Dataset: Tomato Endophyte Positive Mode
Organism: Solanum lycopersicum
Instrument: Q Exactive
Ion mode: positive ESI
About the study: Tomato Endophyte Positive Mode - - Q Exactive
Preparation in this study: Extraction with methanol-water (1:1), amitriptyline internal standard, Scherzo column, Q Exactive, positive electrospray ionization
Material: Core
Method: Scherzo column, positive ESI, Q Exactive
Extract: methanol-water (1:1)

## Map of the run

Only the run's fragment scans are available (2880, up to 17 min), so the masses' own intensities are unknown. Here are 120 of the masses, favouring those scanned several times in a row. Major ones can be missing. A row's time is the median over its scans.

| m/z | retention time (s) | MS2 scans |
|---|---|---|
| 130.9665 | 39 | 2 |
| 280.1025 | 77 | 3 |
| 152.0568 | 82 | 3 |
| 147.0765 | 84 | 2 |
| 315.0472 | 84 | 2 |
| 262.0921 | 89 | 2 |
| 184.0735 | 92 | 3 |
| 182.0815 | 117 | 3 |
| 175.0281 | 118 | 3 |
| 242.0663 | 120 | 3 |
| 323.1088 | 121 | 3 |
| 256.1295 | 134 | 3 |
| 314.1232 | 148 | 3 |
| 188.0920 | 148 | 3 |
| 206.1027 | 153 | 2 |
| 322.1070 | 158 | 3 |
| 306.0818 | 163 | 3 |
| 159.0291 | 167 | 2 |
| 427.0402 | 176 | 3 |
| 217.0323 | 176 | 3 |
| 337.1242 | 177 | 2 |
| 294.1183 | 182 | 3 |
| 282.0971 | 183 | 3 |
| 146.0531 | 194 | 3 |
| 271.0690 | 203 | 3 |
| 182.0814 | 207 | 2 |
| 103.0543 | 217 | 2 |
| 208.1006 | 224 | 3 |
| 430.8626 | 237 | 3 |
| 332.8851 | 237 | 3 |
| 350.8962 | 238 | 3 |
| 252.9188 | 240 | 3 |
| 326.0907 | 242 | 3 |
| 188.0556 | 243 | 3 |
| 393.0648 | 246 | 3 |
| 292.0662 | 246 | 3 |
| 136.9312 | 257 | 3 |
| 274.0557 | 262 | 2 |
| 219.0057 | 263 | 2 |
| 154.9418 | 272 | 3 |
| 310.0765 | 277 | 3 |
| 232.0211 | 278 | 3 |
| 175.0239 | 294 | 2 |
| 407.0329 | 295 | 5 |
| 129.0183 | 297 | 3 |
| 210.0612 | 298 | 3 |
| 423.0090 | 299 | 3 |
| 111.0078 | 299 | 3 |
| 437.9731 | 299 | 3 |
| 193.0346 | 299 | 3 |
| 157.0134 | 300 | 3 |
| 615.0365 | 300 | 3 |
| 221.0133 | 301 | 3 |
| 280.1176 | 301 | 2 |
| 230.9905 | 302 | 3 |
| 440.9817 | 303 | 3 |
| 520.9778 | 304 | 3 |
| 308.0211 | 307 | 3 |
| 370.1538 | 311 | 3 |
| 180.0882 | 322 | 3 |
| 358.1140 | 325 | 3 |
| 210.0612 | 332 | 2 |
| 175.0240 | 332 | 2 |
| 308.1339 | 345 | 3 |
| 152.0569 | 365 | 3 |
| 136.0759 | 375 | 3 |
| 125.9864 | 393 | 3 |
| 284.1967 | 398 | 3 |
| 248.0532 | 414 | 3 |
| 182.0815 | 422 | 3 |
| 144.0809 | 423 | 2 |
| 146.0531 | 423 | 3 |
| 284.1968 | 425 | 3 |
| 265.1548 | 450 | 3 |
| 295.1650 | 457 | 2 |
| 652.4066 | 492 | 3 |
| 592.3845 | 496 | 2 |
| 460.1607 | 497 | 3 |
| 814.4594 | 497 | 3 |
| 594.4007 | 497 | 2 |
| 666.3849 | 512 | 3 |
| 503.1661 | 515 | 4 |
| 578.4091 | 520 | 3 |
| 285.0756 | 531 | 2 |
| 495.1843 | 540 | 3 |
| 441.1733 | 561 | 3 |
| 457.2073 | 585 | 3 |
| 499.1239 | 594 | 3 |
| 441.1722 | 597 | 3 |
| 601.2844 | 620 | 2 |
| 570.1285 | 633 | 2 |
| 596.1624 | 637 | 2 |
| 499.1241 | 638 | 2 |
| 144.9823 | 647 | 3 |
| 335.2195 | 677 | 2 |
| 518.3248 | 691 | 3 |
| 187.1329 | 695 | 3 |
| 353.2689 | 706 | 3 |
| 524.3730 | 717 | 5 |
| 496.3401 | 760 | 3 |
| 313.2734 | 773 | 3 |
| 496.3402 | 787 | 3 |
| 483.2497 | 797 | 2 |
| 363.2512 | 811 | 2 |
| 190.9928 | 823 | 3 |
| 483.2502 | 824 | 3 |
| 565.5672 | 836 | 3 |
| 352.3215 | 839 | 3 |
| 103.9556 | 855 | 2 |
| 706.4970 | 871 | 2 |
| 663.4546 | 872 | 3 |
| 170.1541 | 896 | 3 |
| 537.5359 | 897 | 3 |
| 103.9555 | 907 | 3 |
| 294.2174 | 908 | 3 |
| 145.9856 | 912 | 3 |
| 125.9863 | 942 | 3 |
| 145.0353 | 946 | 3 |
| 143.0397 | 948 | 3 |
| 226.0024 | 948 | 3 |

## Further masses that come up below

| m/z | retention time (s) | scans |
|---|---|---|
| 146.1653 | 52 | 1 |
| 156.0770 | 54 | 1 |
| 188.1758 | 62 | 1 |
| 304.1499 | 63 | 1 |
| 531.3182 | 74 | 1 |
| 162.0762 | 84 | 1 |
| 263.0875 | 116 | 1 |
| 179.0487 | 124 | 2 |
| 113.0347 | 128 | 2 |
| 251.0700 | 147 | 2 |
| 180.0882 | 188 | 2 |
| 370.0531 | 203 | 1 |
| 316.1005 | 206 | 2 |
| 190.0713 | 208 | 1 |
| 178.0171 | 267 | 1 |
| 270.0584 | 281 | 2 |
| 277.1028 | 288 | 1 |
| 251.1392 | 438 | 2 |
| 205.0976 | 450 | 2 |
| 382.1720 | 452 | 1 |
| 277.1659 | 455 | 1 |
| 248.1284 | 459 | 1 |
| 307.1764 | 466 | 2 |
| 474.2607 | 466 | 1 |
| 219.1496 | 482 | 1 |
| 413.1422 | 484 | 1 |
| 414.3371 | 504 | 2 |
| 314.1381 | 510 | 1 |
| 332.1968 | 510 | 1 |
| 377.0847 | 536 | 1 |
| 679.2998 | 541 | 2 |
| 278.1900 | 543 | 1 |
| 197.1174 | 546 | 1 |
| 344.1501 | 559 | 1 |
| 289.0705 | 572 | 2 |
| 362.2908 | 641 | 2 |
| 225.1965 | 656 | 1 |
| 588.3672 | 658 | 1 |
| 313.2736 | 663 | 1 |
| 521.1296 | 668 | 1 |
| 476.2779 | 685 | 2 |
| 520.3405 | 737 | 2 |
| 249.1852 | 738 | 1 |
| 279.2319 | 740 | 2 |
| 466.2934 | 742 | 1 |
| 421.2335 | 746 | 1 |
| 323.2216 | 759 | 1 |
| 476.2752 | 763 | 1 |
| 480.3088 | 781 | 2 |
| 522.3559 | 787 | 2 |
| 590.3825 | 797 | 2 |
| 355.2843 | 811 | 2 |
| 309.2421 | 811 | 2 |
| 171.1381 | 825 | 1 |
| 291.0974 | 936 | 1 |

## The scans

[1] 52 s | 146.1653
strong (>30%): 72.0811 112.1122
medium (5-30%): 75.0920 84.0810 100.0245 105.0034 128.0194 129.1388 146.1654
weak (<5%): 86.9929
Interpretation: Putatively spermidine (C7H19N3, [M+H]+): NCCCCNCCCN.
Fragment ions:
  72.0811 C4H10N+ (*CCCCN)
  75.0920 C3H11N2+ (loss of C4H9N)
  129.1388 C7H17N2+ (loss of NH3)
  146.1654 precursor

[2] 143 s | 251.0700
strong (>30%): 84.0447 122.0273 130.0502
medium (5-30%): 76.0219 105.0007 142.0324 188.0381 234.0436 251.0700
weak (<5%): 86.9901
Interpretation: C8H14N2O5S, seen as [M+H]+. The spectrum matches gamma-Glutamylcysteine, NC(CCC(=O)NC(CS)C(=O)O)C(=O)O (MSI level 2). Class: Organic acids and derivatives / Carboxylic acids and derivatives.
Fragment ions:
  76.0219 C2H6NS+ (loss of C6H9NO5)
  84.0447 C4H6NO+ (loss of C4H9NO4S)
  86.9901 C3H3OS+ (loss of C5H12N2O4)
  105.0007 C3H5O2S+ (loss of C5H10N2O3)
  122.0273 C3H8NO2S+ (loss of C5H7NO3)
  130.0502 C5H8NO3+ (*C(=O)CCC(N)C(=O)O)
  142.0324 C6H8NOS+ (loss of C2H7NO4)
  188.0381 C7H10NO3S+ (loss of CH5NO2)
  234.0436 C8H12NO5S+ (loss of NH3)
  251.0700 precursor

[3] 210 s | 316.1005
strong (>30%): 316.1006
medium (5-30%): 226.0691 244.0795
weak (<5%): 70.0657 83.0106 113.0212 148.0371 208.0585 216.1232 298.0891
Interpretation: N-Acetylmuramic Acid, C11H19NO8, [M+Na]+, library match (level 2). SMILES CC(=O)NC1C(O)OC(CO)C(O)C1OC(C)C(=O)O Isomers are not excluded. Compound class: Organooxygen compounds.
Fragment ions:
  83.0106 C2H4NaO2+
  113.0212 C3H6NaO3+
  148.0371 C6H7NNaO2+ (loss of C5H12O6)
  208.0585 C8H11NNaO4+ (loss of C3H8O4)
  226.0691 C8H13NNaO5+ (loss of C3H6O3)
  244.0795 C8H15NNaO6+ (loss of C3H4O2)
  298.0891 C11H17NNaO7+ (loss of H2O)
  316.1006 precursor

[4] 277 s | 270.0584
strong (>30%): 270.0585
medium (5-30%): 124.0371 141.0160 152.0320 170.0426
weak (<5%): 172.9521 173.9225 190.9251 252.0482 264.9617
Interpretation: [M+Na]+ of C9H13NO7; best candidate, uncertain: N(2)-Succinylglutamate, O=C(O)CCC(=O)NC(CCC(=O)O)C(=O)O. (p = 0.66). Class: Carboxylic acids and derivatives.
Possible structures for C9H13NO7 [M+Na]+ (probability):
  N(2)-Succinylglutamate, O=C(O)CCC(=O)NC(CCC(=O)O)C(=O)O 0.66
  not listed 0.34
Fragment ions:
  124.0371 C4H7NNaO2+ (loss of C5H6O5)
  141.0160 C4H6NaO4+ (loss of C5H7NO3)
  152.0320 C5H7NNaO3+ (loss of C4H6O4)
  170.0426 C5H9NNaO4+ (loss of C4H4O3)
  252.0482 C9H11NNaO6+ (loss of H2O)
  270.0585 precursor

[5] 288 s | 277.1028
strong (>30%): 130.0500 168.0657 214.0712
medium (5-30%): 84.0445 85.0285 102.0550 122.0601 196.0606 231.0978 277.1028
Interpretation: Likely 2-[(4-amino-1-carboxy-4-oxobutyl)amino]pentanedioic acid, NC(=O)CCC(NC(CCC(=O)O)C(=O)O)C(=O)O or a close isomer (C10H16N2O7, [M+H]+). (p = 0.77). Class: Carboxylic acids and derivatives.
Possible structures for C10H16N2O7 [M+H]+ (probability):
  2-[(4-amino-1-carboxy-4-oxobutyl)amino]pentanedioic acid, NC(=O)CCC(NC(CCC(=O)O)C(=O)O)C(=O)O 0.30
  not listed 0.70
Fragment ions:
  84.0445 C4H6NO+ (loss of C6H11NO6)
  85.0285 C4H5O2+ (loss of C6H12N2O5)
  102.0550 C4H8NO2+ (loss of C6H9NO5)
  122.0601 C7H8NO+ (loss of C3H9NO6)
  130.0500 C5H8NO3+ (loss of C5H9NO4)
  168.0657 C8H10NO3+ (loss of C2H7NO4)
  196.0606 C9H10NO4+
  214.0712 C9H12NO5+ (loss of CH5NO2)
  231.0978 C9H15N2O5+ (loss of CH2O2)
  277.1028 precursor

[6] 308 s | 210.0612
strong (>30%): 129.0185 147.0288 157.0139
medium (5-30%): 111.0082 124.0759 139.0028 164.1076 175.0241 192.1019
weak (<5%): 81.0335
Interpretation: C6H8O7, seen as [M+NH4]+. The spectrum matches Citric acid, O=C(O)CC(O)(CC(=O)O)C(=O)O (MSI level 2). Compound class: Organic acids and derivatives / Carboxylic acids and derivatives.
Fragment ions:
  111.0082 C5H3O3+
  129.0185 C5H5O4+
  147.0288 C5H7O5+ (loss of CH5NO2)
  157.0139 C6H5O5+ (loss of 2 H2O + NH3)
  175.0241 C6H7O6+ (loss of H2O + NH3)

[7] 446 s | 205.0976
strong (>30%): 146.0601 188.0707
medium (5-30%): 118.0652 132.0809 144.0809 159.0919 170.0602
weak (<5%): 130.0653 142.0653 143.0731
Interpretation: Putatively Tryptophan (C11H12N2O2, [M+H]+): c1cccc2c(CC(N)C(=O)O)c[nH]c12 The spectrum does not separate it from O=C(O)CNCc1c[nH]c2ccccc12. Class: Organoheterocyclic compounds / Indoles and derivatives.
Fragment ions:
  118.0652 C8H8N+ (loss of C3H5NO2)
  130.0653 C9H8N+ (loss of C2H5NO2)
  132.0809 C9H10N+ (loss of C2H3NO2)
  142.0653 C10H8N+ (loss of CH5NO2)
  144.0809 C10H10N+ (loss of CH3NO2)
  146.0601 C9H8NO+ (loss of C2H5NO)
  159.0919 C10H11N2+ (loss of CH2O2)
  170.0602 C11H8NO+ (loss of H2O + NH3)
  188.0707 C11H10NO2+ (loss of NH3)

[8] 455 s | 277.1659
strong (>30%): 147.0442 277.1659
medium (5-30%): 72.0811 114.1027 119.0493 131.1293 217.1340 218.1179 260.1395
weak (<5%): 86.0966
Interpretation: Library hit: Coumaroyl agmatine; C14H20N4O2; [M+H]+; NC(N)=NCCCCNC(=O)C=Cc1ccc(O)cc1.
Fragment ions:
  72.0811 C4H10N+
  114.1027 C5H12N3+ (*CCCCN=C(N)N)
  119.0493 C8H7O+ (*C=Cc1ccc(O)cc1)
  131.1293 C5H15N4+ (*NCCCCN=C(N)N)
  147.0442 C9H7O2+ coumaroyl acylium
  217.1340 C13H17N2O+ (loss of CH4N2O)
  218.1179 C13H16NO2+ (*CCCCNC(=O)C=Cc1ccc(O)cc1)
  260.1395 C14H18N3O2+ (loss of NH3)
  277.1659 precursor

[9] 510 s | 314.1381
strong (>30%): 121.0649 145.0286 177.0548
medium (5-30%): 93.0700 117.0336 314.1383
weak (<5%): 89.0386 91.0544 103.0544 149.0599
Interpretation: Neutral formula C18H19NO4 ([M+H]+); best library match feruloyltyramine, SMILES COc1cc(C=CC(=O)NCCc2ccc(O)cc2)ccc1O.
Fragment ions:
  91.0544 C7H7+ benzyl/tropylium
  93.0700 C7H9+
  103.0544 C8H7+
  117.0336 C8H5O+ (loss of C10H15NO3)
  121.0649 C8H9O+ (*CCc1ccc(O)cc1)
  145.0286 C9H5O2+ (loss of C9H15NO2)
  149.0599 C9H9O2+ (*C=Cc1ccc(O)c(OC)c1)
  177.0548 C10H9O3+ feruloyl acylium
  314.1383 precursor

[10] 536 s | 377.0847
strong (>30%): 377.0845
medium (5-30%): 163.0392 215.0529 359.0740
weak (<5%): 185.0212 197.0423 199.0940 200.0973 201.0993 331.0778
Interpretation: Level 3: C16H18O9 | [M+Na]+ | Chlorogenic Acid or isomer | O=C(C=Cc1ccc(O)c(O)c1)OC1CC(O)(C(=O)O)CC(O)C1O Alternative with the same formula: Cryptochlorogenic acid (O=C(C=Cc1ccc(O)c(O)c1)OC1C(O)CC(O)(C(=O)O)CC1O).
Fragment ions:
  163.0392 C9H7O3+
  185.0212 C9H6NaO3+ (loss of C7H12O6)
  197.0423 C7H10NaO5+ (loss of C9H8O4)
  215.0529 C7H12NaO6+ (loss of C9H6O3)
  359.0740 C16H16NaO8+ (loss of H2O)
  377.0845 precursor

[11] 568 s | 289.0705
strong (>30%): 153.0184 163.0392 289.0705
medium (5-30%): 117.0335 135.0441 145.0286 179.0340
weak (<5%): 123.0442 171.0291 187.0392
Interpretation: C15H12O6, seen as [M+H]+. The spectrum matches Eriodictyol, O=C1CC(c2ccc(O)c(O)c2)Oc2cc(O)cc(O)c21 (MSI level 2). Alternative with the same formula: O=C1c2cc(O)cc(O)c2OCC1c1ccc(O)c(O)c1.
Fragment ions:
  117.0335 C8H5O+ (loss of C7H8O5)
  123.0442 C7H7O2+ (loss of C8H6O4)
  135.0441 C8H7O2+ (loss of C7H6O4)
  145.0286 C9H5O2+ (loss of C6H8O4)
  153.0184 C7H5O4+ (loss of C8H8O2)
  163.0392 C9H7O3+ (loss of C6H6O3)
  171.0291 C7H7O5+ (loss of C8H6O)
  179.0340 C9H7O4+ (loss of C6H6O2)
  187.0392 C11H7O3+ (loss of C4H6O3)
  289.0705 precursor

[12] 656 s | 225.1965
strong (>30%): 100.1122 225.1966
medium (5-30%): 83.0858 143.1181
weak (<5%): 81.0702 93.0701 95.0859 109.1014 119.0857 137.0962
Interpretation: [M+H]+ of C13H24N2O; best candidate, uncertain: Dicyclohexylurea, O=C(NC1CCCCC1)NC1CCCCC1. (p = 0.68).
Possible structures for C13H24N2O [M+H]+ (probability):
  Dicyclohexylurea, O=C(NC1CCCCC1)NC1CCCCC1 0.68
  not listed 0.32
Fragment ions:
  81.0702 C6H9+ (loss of C7H16N2O)
  83.0858 C6H11+ (loss of C7H14N2O)
  93.0701 C7H9+ (loss of C6H16N2O)
  95.0859 C7H11+ (loss of C6H14N2O)
  100.1122 C6H14N+ (loss of C7H11NO)
  109.1014 C8H13+ (loss of C5H12N2O)
  119.0857 C9H11+
  137.0962 C9H13O+ (loss of C4H12N2)
  143.1181 C7H15N2O+ (loss of C6H10)
  225.1966 precursor

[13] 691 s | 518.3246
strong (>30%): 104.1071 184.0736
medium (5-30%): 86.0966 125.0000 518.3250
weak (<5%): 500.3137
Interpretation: [M+H]+ of LPC 18:3, C26H48NO7P (rule-based lipid annotation).
Fragment ions:
  86.0966 C5H12N+
  104.1071 C5H14NO+
  125.0000 C2H6O4P+
  184.0736 C5H15NO4P+
  518.3250 precursor

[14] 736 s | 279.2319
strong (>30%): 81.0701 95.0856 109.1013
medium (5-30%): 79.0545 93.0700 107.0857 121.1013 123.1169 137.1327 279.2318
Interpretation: FA 18:3, C18H30O2, [M+H]+ (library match). (fatty acid).
Fragment ions:
  79.0545 C6H7+
  81.0701 C6H9+ (loss of C12H22O2)
  93.0700 C7H9+ (loss of C11H22O2)
  95.0856 C7H11+ (loss of C11H20O2)
  107.0857 C8H11+ (loss of C10H20O2)
  109.1013 C8H13+ (loss of C10H18O2)
  121.1013 C9H13+ (loss of C9H18O2)
  123.1169 C9H15+ (loss of C9H16O2)
  137.1327 C10H17+ (loss of C8H14O2)
  279.2318 precursor

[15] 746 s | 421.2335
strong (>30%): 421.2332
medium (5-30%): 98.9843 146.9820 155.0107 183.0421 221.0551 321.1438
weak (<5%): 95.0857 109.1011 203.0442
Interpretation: Likely Tri(butoxyethyl)phosphate, CCCCOCCOP(=O)(OCCOCCCC)OCCOCCCC (C18H39O7P, [M+Na]+). (p = 0.83).
Possible structures for C18H39O7P [M+Na]+ (probability):
  Tri(butoxyethyl)phosphate, CCCCOCCOP(=O)(OCCOCCCC)OCCOCCCC 0.83
  tris[2-(2-methylpropoxy)ethyl] phosphate, CC(C)COCCOP(=O)(OCCOCC(C)C)OCCOCC(C)C 0.03
  not listed 0.14
Fragment ions:
  95.0857 C7H11+
  109.1011 C8H13+
  146.9820 C2H5NaO4P+
  203.0442 C6H13NaO4P+
  221.0551 C6H15NaO5P+
  321.1438 C12H27NaO6P+ (loss of C6H12O)
  421.2332 precursor

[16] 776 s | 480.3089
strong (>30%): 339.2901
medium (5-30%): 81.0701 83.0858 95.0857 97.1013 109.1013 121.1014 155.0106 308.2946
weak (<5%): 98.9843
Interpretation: Fragments are those of a lysophosphatidylethanolamine. Mass fits LPE 18:1, C23H46NO7P, as [M+H]+.
Fragment ions:
  81.0701 C6H9+
  83.0858 C6H11+
  95.0857 C7H11+
  97.1013 C7H13+
  98.9843 H4O4P+
  109.1013 C8H13+
  121.1014 C9H13+
  155.0106 C3H8O5P+
  308.2946 C20H38NO+ (loss of C3H9O6P)
  339.2901 C21H39O3+ (loss of C2H8NO4P)

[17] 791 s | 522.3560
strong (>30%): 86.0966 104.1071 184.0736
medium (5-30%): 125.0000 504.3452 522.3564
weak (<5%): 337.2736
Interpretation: Fragments are those of a lysophosphatidylcholine. Mass fits LPC 18:1, C26H52NO7P, as [M+H]+.
Fragment ions:
  86.0966 C5H12N+
  104.1071 C5H14NO+
  125.0000 C2H6O4P+
  184.0736 C5H15NO4P+
  504.3452 C26H51NO6P+ (loss of H2O)
  522.3564 precursor

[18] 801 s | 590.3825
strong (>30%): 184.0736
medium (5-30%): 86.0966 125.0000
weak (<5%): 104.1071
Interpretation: Lipid PC 22:2 (C30H56NO8P, [M+H]+); chains and positions are not fixed. (p = 0.96).
Fragment ions:
  86.0966 C5H12N+
  125.0000 C2H6O4P+
  184.0736 C5H15NO4P+

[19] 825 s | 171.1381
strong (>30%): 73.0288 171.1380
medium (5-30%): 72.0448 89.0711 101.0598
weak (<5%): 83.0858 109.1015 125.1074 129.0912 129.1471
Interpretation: Tentatively the lipid FA 10:1 (C10H18O2, [M+H]+). (p = 0.54).
Fragment ions:
  73.0288 C3H5O2+ (loss of C7H14)
  83.0858 C6H11+ (loss of C4H8O2)
  101.0598 C5H9O2+ (loss of C5H10)
  109.1015 C8H13+ (loss of C2H6O2)
  129.0912 C7H13O2+ (loss of C3H6)
  171.1380 precursor

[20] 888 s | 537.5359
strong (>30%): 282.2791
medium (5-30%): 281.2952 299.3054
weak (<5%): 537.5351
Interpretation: Likely N-[2-(hexadecanoylamino)ethyl]hexadecanamide, CCCCCCCCCCCCCCCC(=O)NCCNC(=O)CCCCCCCCCCCCCCC or a close isomer (C34H68N2O2, [M+H]+). (p = 0.73). Class: Fatty Acyls.
Fragment ions:
  281.2952 C18H37N2+
  282.2791 C18H36NO+
  299.3054 C18H39N2O+
  537.5351 precursor

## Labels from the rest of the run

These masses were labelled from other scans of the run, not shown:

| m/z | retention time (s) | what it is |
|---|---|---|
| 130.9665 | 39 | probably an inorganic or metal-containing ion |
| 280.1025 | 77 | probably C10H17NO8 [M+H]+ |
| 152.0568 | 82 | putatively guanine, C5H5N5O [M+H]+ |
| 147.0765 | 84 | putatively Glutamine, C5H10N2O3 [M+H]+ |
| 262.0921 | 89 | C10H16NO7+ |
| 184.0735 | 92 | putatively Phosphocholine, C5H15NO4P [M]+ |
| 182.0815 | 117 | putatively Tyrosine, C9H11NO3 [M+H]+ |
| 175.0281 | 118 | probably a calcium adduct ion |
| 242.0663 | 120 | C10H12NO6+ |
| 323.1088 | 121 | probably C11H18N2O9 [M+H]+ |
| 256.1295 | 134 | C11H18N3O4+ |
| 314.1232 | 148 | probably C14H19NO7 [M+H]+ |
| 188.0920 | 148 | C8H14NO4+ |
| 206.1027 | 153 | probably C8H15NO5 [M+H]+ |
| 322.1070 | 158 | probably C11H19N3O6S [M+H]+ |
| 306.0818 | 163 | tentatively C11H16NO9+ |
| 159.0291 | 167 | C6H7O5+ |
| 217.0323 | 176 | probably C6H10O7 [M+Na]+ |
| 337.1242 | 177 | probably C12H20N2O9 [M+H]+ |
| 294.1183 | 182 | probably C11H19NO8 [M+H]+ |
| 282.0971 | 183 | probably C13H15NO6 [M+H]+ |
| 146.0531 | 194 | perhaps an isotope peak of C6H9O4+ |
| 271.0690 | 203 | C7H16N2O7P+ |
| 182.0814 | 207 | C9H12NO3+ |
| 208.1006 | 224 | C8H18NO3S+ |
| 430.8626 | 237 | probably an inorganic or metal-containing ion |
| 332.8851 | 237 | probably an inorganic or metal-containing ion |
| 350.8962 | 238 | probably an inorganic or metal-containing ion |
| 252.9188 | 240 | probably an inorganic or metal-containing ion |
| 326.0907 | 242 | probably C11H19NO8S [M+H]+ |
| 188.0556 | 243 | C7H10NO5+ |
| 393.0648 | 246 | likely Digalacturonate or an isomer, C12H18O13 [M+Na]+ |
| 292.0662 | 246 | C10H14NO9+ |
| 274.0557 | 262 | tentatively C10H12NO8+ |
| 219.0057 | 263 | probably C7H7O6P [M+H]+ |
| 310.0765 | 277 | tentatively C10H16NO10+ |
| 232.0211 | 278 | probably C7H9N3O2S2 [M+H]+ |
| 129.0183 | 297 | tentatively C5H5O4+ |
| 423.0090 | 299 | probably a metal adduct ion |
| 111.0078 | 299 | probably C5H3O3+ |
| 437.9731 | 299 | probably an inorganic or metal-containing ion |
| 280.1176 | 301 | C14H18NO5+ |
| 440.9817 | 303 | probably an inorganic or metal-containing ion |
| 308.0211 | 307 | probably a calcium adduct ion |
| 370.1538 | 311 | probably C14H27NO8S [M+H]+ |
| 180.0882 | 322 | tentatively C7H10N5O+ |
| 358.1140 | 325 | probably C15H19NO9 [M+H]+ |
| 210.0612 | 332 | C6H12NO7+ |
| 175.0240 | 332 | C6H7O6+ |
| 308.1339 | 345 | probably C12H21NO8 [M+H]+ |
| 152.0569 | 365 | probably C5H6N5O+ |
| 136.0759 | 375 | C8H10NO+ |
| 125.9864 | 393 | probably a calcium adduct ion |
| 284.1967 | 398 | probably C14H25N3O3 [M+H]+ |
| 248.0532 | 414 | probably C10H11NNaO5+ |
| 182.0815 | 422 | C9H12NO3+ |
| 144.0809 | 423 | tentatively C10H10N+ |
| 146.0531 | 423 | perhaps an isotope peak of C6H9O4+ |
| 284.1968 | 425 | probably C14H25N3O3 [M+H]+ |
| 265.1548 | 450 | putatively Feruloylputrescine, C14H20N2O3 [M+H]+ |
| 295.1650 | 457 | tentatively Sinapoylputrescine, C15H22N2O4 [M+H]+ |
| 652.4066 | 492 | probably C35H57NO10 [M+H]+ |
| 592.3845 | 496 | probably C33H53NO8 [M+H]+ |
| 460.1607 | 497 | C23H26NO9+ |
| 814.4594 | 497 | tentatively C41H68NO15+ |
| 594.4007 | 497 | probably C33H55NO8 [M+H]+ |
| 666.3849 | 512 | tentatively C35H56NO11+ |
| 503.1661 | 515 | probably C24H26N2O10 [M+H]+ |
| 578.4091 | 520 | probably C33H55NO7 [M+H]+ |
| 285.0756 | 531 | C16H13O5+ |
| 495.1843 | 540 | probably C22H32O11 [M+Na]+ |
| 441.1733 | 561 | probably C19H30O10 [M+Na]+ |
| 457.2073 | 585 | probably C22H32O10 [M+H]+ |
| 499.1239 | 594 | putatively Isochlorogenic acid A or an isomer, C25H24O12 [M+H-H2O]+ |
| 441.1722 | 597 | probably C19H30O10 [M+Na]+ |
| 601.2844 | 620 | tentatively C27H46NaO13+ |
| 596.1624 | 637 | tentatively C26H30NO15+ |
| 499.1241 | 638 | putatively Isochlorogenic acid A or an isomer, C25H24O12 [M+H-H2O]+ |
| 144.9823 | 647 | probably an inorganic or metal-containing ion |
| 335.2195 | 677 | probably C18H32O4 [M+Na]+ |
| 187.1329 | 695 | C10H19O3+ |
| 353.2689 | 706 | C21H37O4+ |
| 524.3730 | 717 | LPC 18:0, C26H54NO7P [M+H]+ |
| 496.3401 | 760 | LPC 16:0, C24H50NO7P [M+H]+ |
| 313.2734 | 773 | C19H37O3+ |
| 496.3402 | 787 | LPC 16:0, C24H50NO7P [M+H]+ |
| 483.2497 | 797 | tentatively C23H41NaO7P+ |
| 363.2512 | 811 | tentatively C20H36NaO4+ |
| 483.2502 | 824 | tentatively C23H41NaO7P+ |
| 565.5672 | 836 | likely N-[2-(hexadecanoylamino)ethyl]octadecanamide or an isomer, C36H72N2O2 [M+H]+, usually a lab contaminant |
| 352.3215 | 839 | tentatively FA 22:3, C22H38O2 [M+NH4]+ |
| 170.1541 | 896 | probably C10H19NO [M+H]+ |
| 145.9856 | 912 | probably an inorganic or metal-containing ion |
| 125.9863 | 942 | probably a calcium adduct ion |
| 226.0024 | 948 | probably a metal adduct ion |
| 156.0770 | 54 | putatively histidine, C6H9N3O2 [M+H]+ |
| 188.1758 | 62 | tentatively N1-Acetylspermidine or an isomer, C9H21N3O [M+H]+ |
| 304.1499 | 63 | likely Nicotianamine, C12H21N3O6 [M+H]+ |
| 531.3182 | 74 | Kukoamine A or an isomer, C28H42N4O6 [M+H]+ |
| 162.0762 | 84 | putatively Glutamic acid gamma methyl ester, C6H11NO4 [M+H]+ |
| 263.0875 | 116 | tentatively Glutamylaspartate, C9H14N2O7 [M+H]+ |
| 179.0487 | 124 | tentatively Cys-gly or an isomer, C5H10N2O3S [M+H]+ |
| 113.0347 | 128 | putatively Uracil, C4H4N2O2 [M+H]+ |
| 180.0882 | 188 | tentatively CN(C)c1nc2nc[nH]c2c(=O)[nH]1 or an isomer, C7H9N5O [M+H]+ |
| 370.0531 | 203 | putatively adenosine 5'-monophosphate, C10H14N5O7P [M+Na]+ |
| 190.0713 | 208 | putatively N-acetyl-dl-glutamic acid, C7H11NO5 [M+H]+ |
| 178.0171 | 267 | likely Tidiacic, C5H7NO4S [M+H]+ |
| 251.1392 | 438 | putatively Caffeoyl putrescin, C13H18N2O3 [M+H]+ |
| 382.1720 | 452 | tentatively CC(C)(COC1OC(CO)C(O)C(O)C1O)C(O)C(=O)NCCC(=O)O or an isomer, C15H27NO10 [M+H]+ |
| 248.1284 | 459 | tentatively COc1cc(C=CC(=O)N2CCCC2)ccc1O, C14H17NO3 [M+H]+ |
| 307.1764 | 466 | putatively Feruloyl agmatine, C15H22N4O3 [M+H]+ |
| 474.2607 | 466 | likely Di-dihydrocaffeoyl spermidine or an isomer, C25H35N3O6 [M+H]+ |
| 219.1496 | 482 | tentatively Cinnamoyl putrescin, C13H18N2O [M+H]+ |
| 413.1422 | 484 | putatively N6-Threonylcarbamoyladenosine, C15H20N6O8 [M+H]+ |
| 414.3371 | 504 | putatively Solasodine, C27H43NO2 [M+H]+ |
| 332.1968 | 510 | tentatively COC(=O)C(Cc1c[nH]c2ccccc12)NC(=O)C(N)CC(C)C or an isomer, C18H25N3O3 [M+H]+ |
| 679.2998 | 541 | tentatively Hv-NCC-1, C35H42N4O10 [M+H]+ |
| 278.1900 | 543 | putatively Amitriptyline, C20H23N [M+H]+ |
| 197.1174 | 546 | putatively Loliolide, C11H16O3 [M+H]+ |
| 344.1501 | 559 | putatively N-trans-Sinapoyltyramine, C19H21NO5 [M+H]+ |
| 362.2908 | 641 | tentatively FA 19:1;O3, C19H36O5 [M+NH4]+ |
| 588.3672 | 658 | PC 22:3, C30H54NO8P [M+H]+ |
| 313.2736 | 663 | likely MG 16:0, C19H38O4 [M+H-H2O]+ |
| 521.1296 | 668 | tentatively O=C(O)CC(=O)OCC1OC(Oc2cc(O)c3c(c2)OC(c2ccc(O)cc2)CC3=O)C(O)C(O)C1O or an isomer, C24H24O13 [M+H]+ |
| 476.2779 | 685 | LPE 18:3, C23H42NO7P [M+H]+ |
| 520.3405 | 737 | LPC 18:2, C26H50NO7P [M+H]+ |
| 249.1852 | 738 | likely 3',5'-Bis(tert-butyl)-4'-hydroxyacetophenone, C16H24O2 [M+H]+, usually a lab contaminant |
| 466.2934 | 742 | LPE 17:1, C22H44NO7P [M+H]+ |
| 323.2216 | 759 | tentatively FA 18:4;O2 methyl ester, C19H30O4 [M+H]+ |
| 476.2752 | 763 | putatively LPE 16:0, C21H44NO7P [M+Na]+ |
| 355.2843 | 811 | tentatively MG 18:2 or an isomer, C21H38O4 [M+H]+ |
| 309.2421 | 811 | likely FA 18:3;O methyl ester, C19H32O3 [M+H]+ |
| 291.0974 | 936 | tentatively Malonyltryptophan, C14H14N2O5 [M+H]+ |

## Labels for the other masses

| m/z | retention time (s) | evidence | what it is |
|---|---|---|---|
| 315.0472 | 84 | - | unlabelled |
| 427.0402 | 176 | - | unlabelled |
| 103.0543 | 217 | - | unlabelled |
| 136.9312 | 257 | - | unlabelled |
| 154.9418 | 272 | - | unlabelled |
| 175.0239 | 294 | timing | probably [M+H-H2O]+ of the molecule that gives 210.0612 (putatively Citric acid) |
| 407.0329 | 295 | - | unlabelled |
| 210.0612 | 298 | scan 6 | putatively Citric acid, C6H8O7 [M+NH4]+ |
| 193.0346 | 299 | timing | probably [M+H]+ of the molecule that gives 210.0612 (putatively Citric acid) |
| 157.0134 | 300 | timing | probably [M+H-2H2O]+ of the molecule that gives 210.0612 (putatively Citric acid) |
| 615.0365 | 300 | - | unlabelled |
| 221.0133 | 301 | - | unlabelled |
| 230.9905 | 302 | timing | probably [M+K]+ of the molecule that gives 210.0612 (putatively Citric acid) |
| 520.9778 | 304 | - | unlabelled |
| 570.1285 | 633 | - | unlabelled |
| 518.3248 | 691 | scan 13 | LPC 18:3, C26H48NO7P [M+H]+ |
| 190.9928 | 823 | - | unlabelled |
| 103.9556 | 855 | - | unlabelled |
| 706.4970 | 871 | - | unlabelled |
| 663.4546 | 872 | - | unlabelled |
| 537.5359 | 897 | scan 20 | likely N-[2-(hexadecanoylamino)ethyl]hexadecanamide or an isomer, C34H68N2O2 [M+H]+, usually a lab contaminant |
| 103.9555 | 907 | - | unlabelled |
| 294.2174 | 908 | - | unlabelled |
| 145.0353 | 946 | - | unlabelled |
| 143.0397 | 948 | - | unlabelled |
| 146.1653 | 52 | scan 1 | putatively spermidine, C7H19N3 [M+H]+ |
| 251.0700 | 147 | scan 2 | putatively gamma-Glutamylcysteine, C8H14N2O5S [M+H]+ |
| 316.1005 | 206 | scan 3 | putatively N-Acetylmuramic Acid, C11H19NO8 [M+Na]+ |
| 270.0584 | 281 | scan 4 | tentatively N(2)-Succinylglutamate, C9H13NO7 [M+Na]+ |
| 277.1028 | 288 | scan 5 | likely 2-[(4-amino-1-carboxy-4-oxobutyl)amino]pentanedioic acid or an isomer, C10H16N2O7 [M+H]+ |
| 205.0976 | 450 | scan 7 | putatively Tryptophan or an isomer, C11H12N2O2 [M+H]+ |
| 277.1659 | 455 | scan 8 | putatively Coumaroyl agmatine, C14H20N4O2 [M+H]+ |
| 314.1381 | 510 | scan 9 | putatively feruloyltyramine, C18H19NO4 [M+H]+ |
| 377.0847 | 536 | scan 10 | tentatively Chlorogenic Acid or an isomer, C16H18O9 [M+Na]+ |
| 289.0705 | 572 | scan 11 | putatively Eriodictyol or an isomer, C15H12O6 [M+H]+ |
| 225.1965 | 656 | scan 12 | tentatively Dicyclohexylurea, C13H24N2O [M+H]+, usually a lab contaminant |
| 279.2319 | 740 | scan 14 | putatively FA 18:3, C18H30O2 [M+H]+ |
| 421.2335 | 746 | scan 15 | likely Tri(butoxyethyl)phosphate, C18H39O7P [M+Na]+, usually a lab contaminant |
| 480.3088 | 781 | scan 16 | LPE 18:1, C23H46NO7P [M+H]+ |
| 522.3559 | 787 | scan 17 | LPC 18:1, C26H52NO7P [M+H]+ |
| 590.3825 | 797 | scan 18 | PC 22:2, C30H56NO8P [M+H]+ |
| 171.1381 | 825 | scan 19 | tentatively FA 10:1, C10H18O2 [M+H]+ |

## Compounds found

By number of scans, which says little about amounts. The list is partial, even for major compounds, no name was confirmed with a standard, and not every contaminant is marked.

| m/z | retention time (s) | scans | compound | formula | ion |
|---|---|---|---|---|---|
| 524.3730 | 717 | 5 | LPC 18:0 | C26H54NO7P | [M+H]+ |
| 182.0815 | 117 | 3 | putatively Tyrosine | C9H11NO3 | [M+H]+ |
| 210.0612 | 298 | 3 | putatively Citric acid | C6H8O7 | [M+NH4]+ |
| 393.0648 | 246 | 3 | likely Digalacturonate or an isomer | C12H18O13 | [M+Na]+ |
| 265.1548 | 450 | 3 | putatively Feruloylputrescine | C14H20N2O3 | [M+H]+ |
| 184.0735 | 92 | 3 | putatively Phosphocholine | C5H15NO4P | [M]+ |
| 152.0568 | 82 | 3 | putatively guanine | C5H5N5O | [M+H]+ |
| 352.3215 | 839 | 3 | tentatively FA 22:3 | C22H38O2 | [M+NH4]+ |
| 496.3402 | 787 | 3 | LPC 16:0 | C24H50NO7P | [M+H]+ |
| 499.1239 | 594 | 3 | putatively Isochlorogenic acid A or an isomer | C25H24O12 | [M+H-H2O]+ |
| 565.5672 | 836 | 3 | likely N-[2-(hexadecanoylamino)ethyl]octadecanamide or an isomer, usually a lab contaminant | C36H72N2O2 | [M+H]+ |
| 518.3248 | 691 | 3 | LPC 18:3 | C26H48NO7P | [M+H]+ |
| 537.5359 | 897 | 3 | likely N-[2-(hexadecanoylamino)ethyl]hexadecanamide or an isomer, usually a lab contaminant | C34H68N2O2 | [M+H]+ |
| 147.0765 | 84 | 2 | putatively Glutamine | C5H10N2O3 | [M+H]+ |
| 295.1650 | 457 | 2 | tentatively Sinapoylputrescine | C15H22N2O4 | [M+H]+ |
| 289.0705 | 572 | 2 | putatively Eriodictyol or an isomer | C15H12O6 | [M+H]+ |
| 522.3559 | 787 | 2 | LPC 18:1 | C26H52NO7P | [M+H]+ |
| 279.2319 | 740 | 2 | putatively FA 18:3 | C18H30O2 | [M+H]+ |
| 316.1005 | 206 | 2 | putatively N-Acetylmuramic Acid | C11H19NO8 | [M+Na]+ |
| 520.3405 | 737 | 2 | LPC 18:2 | C26H50NO7P | [M+H]+ |
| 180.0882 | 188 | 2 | tentatively CN(C)c1nc2nc[nH]c2c(=O)[nH]1 or an isomer | C7H9N5O | [M+H]+ |
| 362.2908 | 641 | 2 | tentatively FA 19:1;O3 | C19H36O5 | [M+NH4]+ |
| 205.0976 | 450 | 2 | putatively Tryptophan or an isomer | C11H12N2O2 | [M+H]+ |
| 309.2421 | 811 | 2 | likely FA 18:3;O methyl ester | C19H32O3 | [M+H]+ |
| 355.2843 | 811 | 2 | tentatively MG 18:2 or an isomer | C21H38O4 | [M+H]+ |
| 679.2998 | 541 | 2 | tentatively Hv-NCC-1 | C35H42N4O10 | [M+H]+ |
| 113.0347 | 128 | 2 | putatively Uracil | C4H4N2O2 | [M+H]+ |
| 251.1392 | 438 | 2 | putatively Caffeoyl putrescin | C13H18N2O3 | [M+H]+ |
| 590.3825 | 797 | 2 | PC 22:2 | C30H56NO8P | [M+H]+ |
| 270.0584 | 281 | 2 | tentatively N(2)-Succinylglutamate | C9H13NO7 | [M+Na]+ |
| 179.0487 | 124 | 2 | tentatively Cys-gly or an isomer | C5H10N2O3S | [M+H]+ |
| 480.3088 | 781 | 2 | LPE 18:1 | C23H46NO7P | [M+H]+ |
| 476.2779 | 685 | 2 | LPE 18:3 | C23H42NO7P | [M+H]+ |
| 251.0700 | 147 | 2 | putatively gamma-Glutamylcysteine | C8H14N2O5S | [M+H]+ |
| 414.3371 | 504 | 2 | putatively Solasodine | C27H43NO2 | [M+H]+ |
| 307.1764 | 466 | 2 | putatively Feruloyl agmatine | C15H22N4O3 | [M+H]+ |
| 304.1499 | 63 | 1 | likely Nicotianamine | C12H21N3O6 | [M+H]+ |
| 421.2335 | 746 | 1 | likely Tri(butoxyethyl)phosphate, usually a lab contaminant | C18H39O7P | [M+Na]+ |
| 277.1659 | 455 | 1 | putatively Coumaroyl agmatine | C14H20N4O2 | [M+H]+ |
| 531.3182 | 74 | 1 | Kukoamine A or an isomer | C28H42N4O6 | [M+H]+ |
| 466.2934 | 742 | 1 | LPE 17:1 | C22H44NO7P | [M+H]+ |
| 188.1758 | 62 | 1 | tentatively N1-Acetylspermidine or an isomer | C9H21N3O | [M+H]+ |
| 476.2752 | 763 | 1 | putatively LPE 16:0 | C21H44NO7P | [M+Na]+ |
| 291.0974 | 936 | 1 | tentatively Malonyltryptophan | C14H14N2O5 | [M+H]+ |
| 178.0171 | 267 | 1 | likely Tidiacic | C5H7NO4S | [M+H]+ |
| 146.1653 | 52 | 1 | putatively spermidine | C7H19N3 | [M+H]+ |
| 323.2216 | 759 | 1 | tentatively FA 18:4;O2 methyl ester | C19H30O4 | [M+H]+ |
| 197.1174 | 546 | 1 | putatively Loliolide | C11H16O3 | [M+H]+ |
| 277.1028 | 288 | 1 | likely 2-[(4-amino-1-carboxy-4-oxobutyl)amino]pentanedioic acid or an isomer | C10H16N2O7 | [M+H]+ |
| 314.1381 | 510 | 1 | putatively feruloyltyramine | C18H19NO4 | [M+H]+ |
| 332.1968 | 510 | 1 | tentatively COC(=O)C(Cc1c[nH]c2ccccc12)NC(=O)C(N)CC(C)C or an isomer | C18H25N3O3 | [M+H]+ |
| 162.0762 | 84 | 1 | putatively Glutamic acid gamma methyl ester | C6H11NO4 | [M+H]+ |
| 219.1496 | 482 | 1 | tentatively Cinnamoyl putrescin | C13H18N2O | [M+H]+ |
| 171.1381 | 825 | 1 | tentatively FA 10:1 | C10H18O2 | [M+H]+ |
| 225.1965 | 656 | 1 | tentatively Dicyclohexylurea, usually a lab contaminant | C13H24N2O | [M+H]+ |
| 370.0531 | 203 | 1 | putatively adenosine 5'-monophosphate | C10H14N5O7P | [M+Na]+ |
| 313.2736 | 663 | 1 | likely MG 16:0 | C19H38O4 | [M+H-H2O]+ |
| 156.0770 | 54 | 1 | putatively histidine | C6H9N3O2 | [M+H]+ |
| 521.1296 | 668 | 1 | tentatively O=C(O)CC(=O)OCC1OC(Oc2cc(O)c3c(c2)OC(c2ccc(O)cc2)CC3=O)C(O)C(O)C1O or an isomer | C24H24O13 | [M+H]+ |
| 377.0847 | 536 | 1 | tentatively Chlorogenic Acid or an isomer | C16H18O9 | [M+Na]+ |
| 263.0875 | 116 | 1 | tentatively Glutamylaspartate | C9H14N2O7 | [M+H]+ |
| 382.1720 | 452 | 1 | tentatively CC(C)(COC1OC(CO)C(O)C(O)C1O)C(O)C(=O)NCCC(=O)O or an isomer | C15H27NO10 | [M+H]+ |
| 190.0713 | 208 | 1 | putatively N-acetyl-dl-glutamic acid | C7H11NO5 | [M+H]+ |
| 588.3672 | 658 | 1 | PC 22:3 | C30H54NO8P | [M+H]+ |
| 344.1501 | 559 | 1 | putatively N-trans-Sinapoyltyramine | C19H21NO5 | [M+H]+ |
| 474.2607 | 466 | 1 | likely Di-dihydrocaffeoyl spermidine or an isomer | C25H35N3O6 | [M+H]+ |
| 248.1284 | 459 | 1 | tentatively COc1cc(C=CC(=O)N2CCCC2)ccc1O | C14H17NO3 | [M+H]+ |
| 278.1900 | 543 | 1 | putatively Amitriptyline | C20H23N | [M+H]+ |
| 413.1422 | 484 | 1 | putatively N6-Threonylcarbamoyladenosine | C15H20N6O8 | [M+H]+ |
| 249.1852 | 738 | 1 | likely 3',5'-Bis(tert-butyl)-4'-hydroxyacetophenone, usually a lab contaminant | C16H24O2 | [M+H]+ |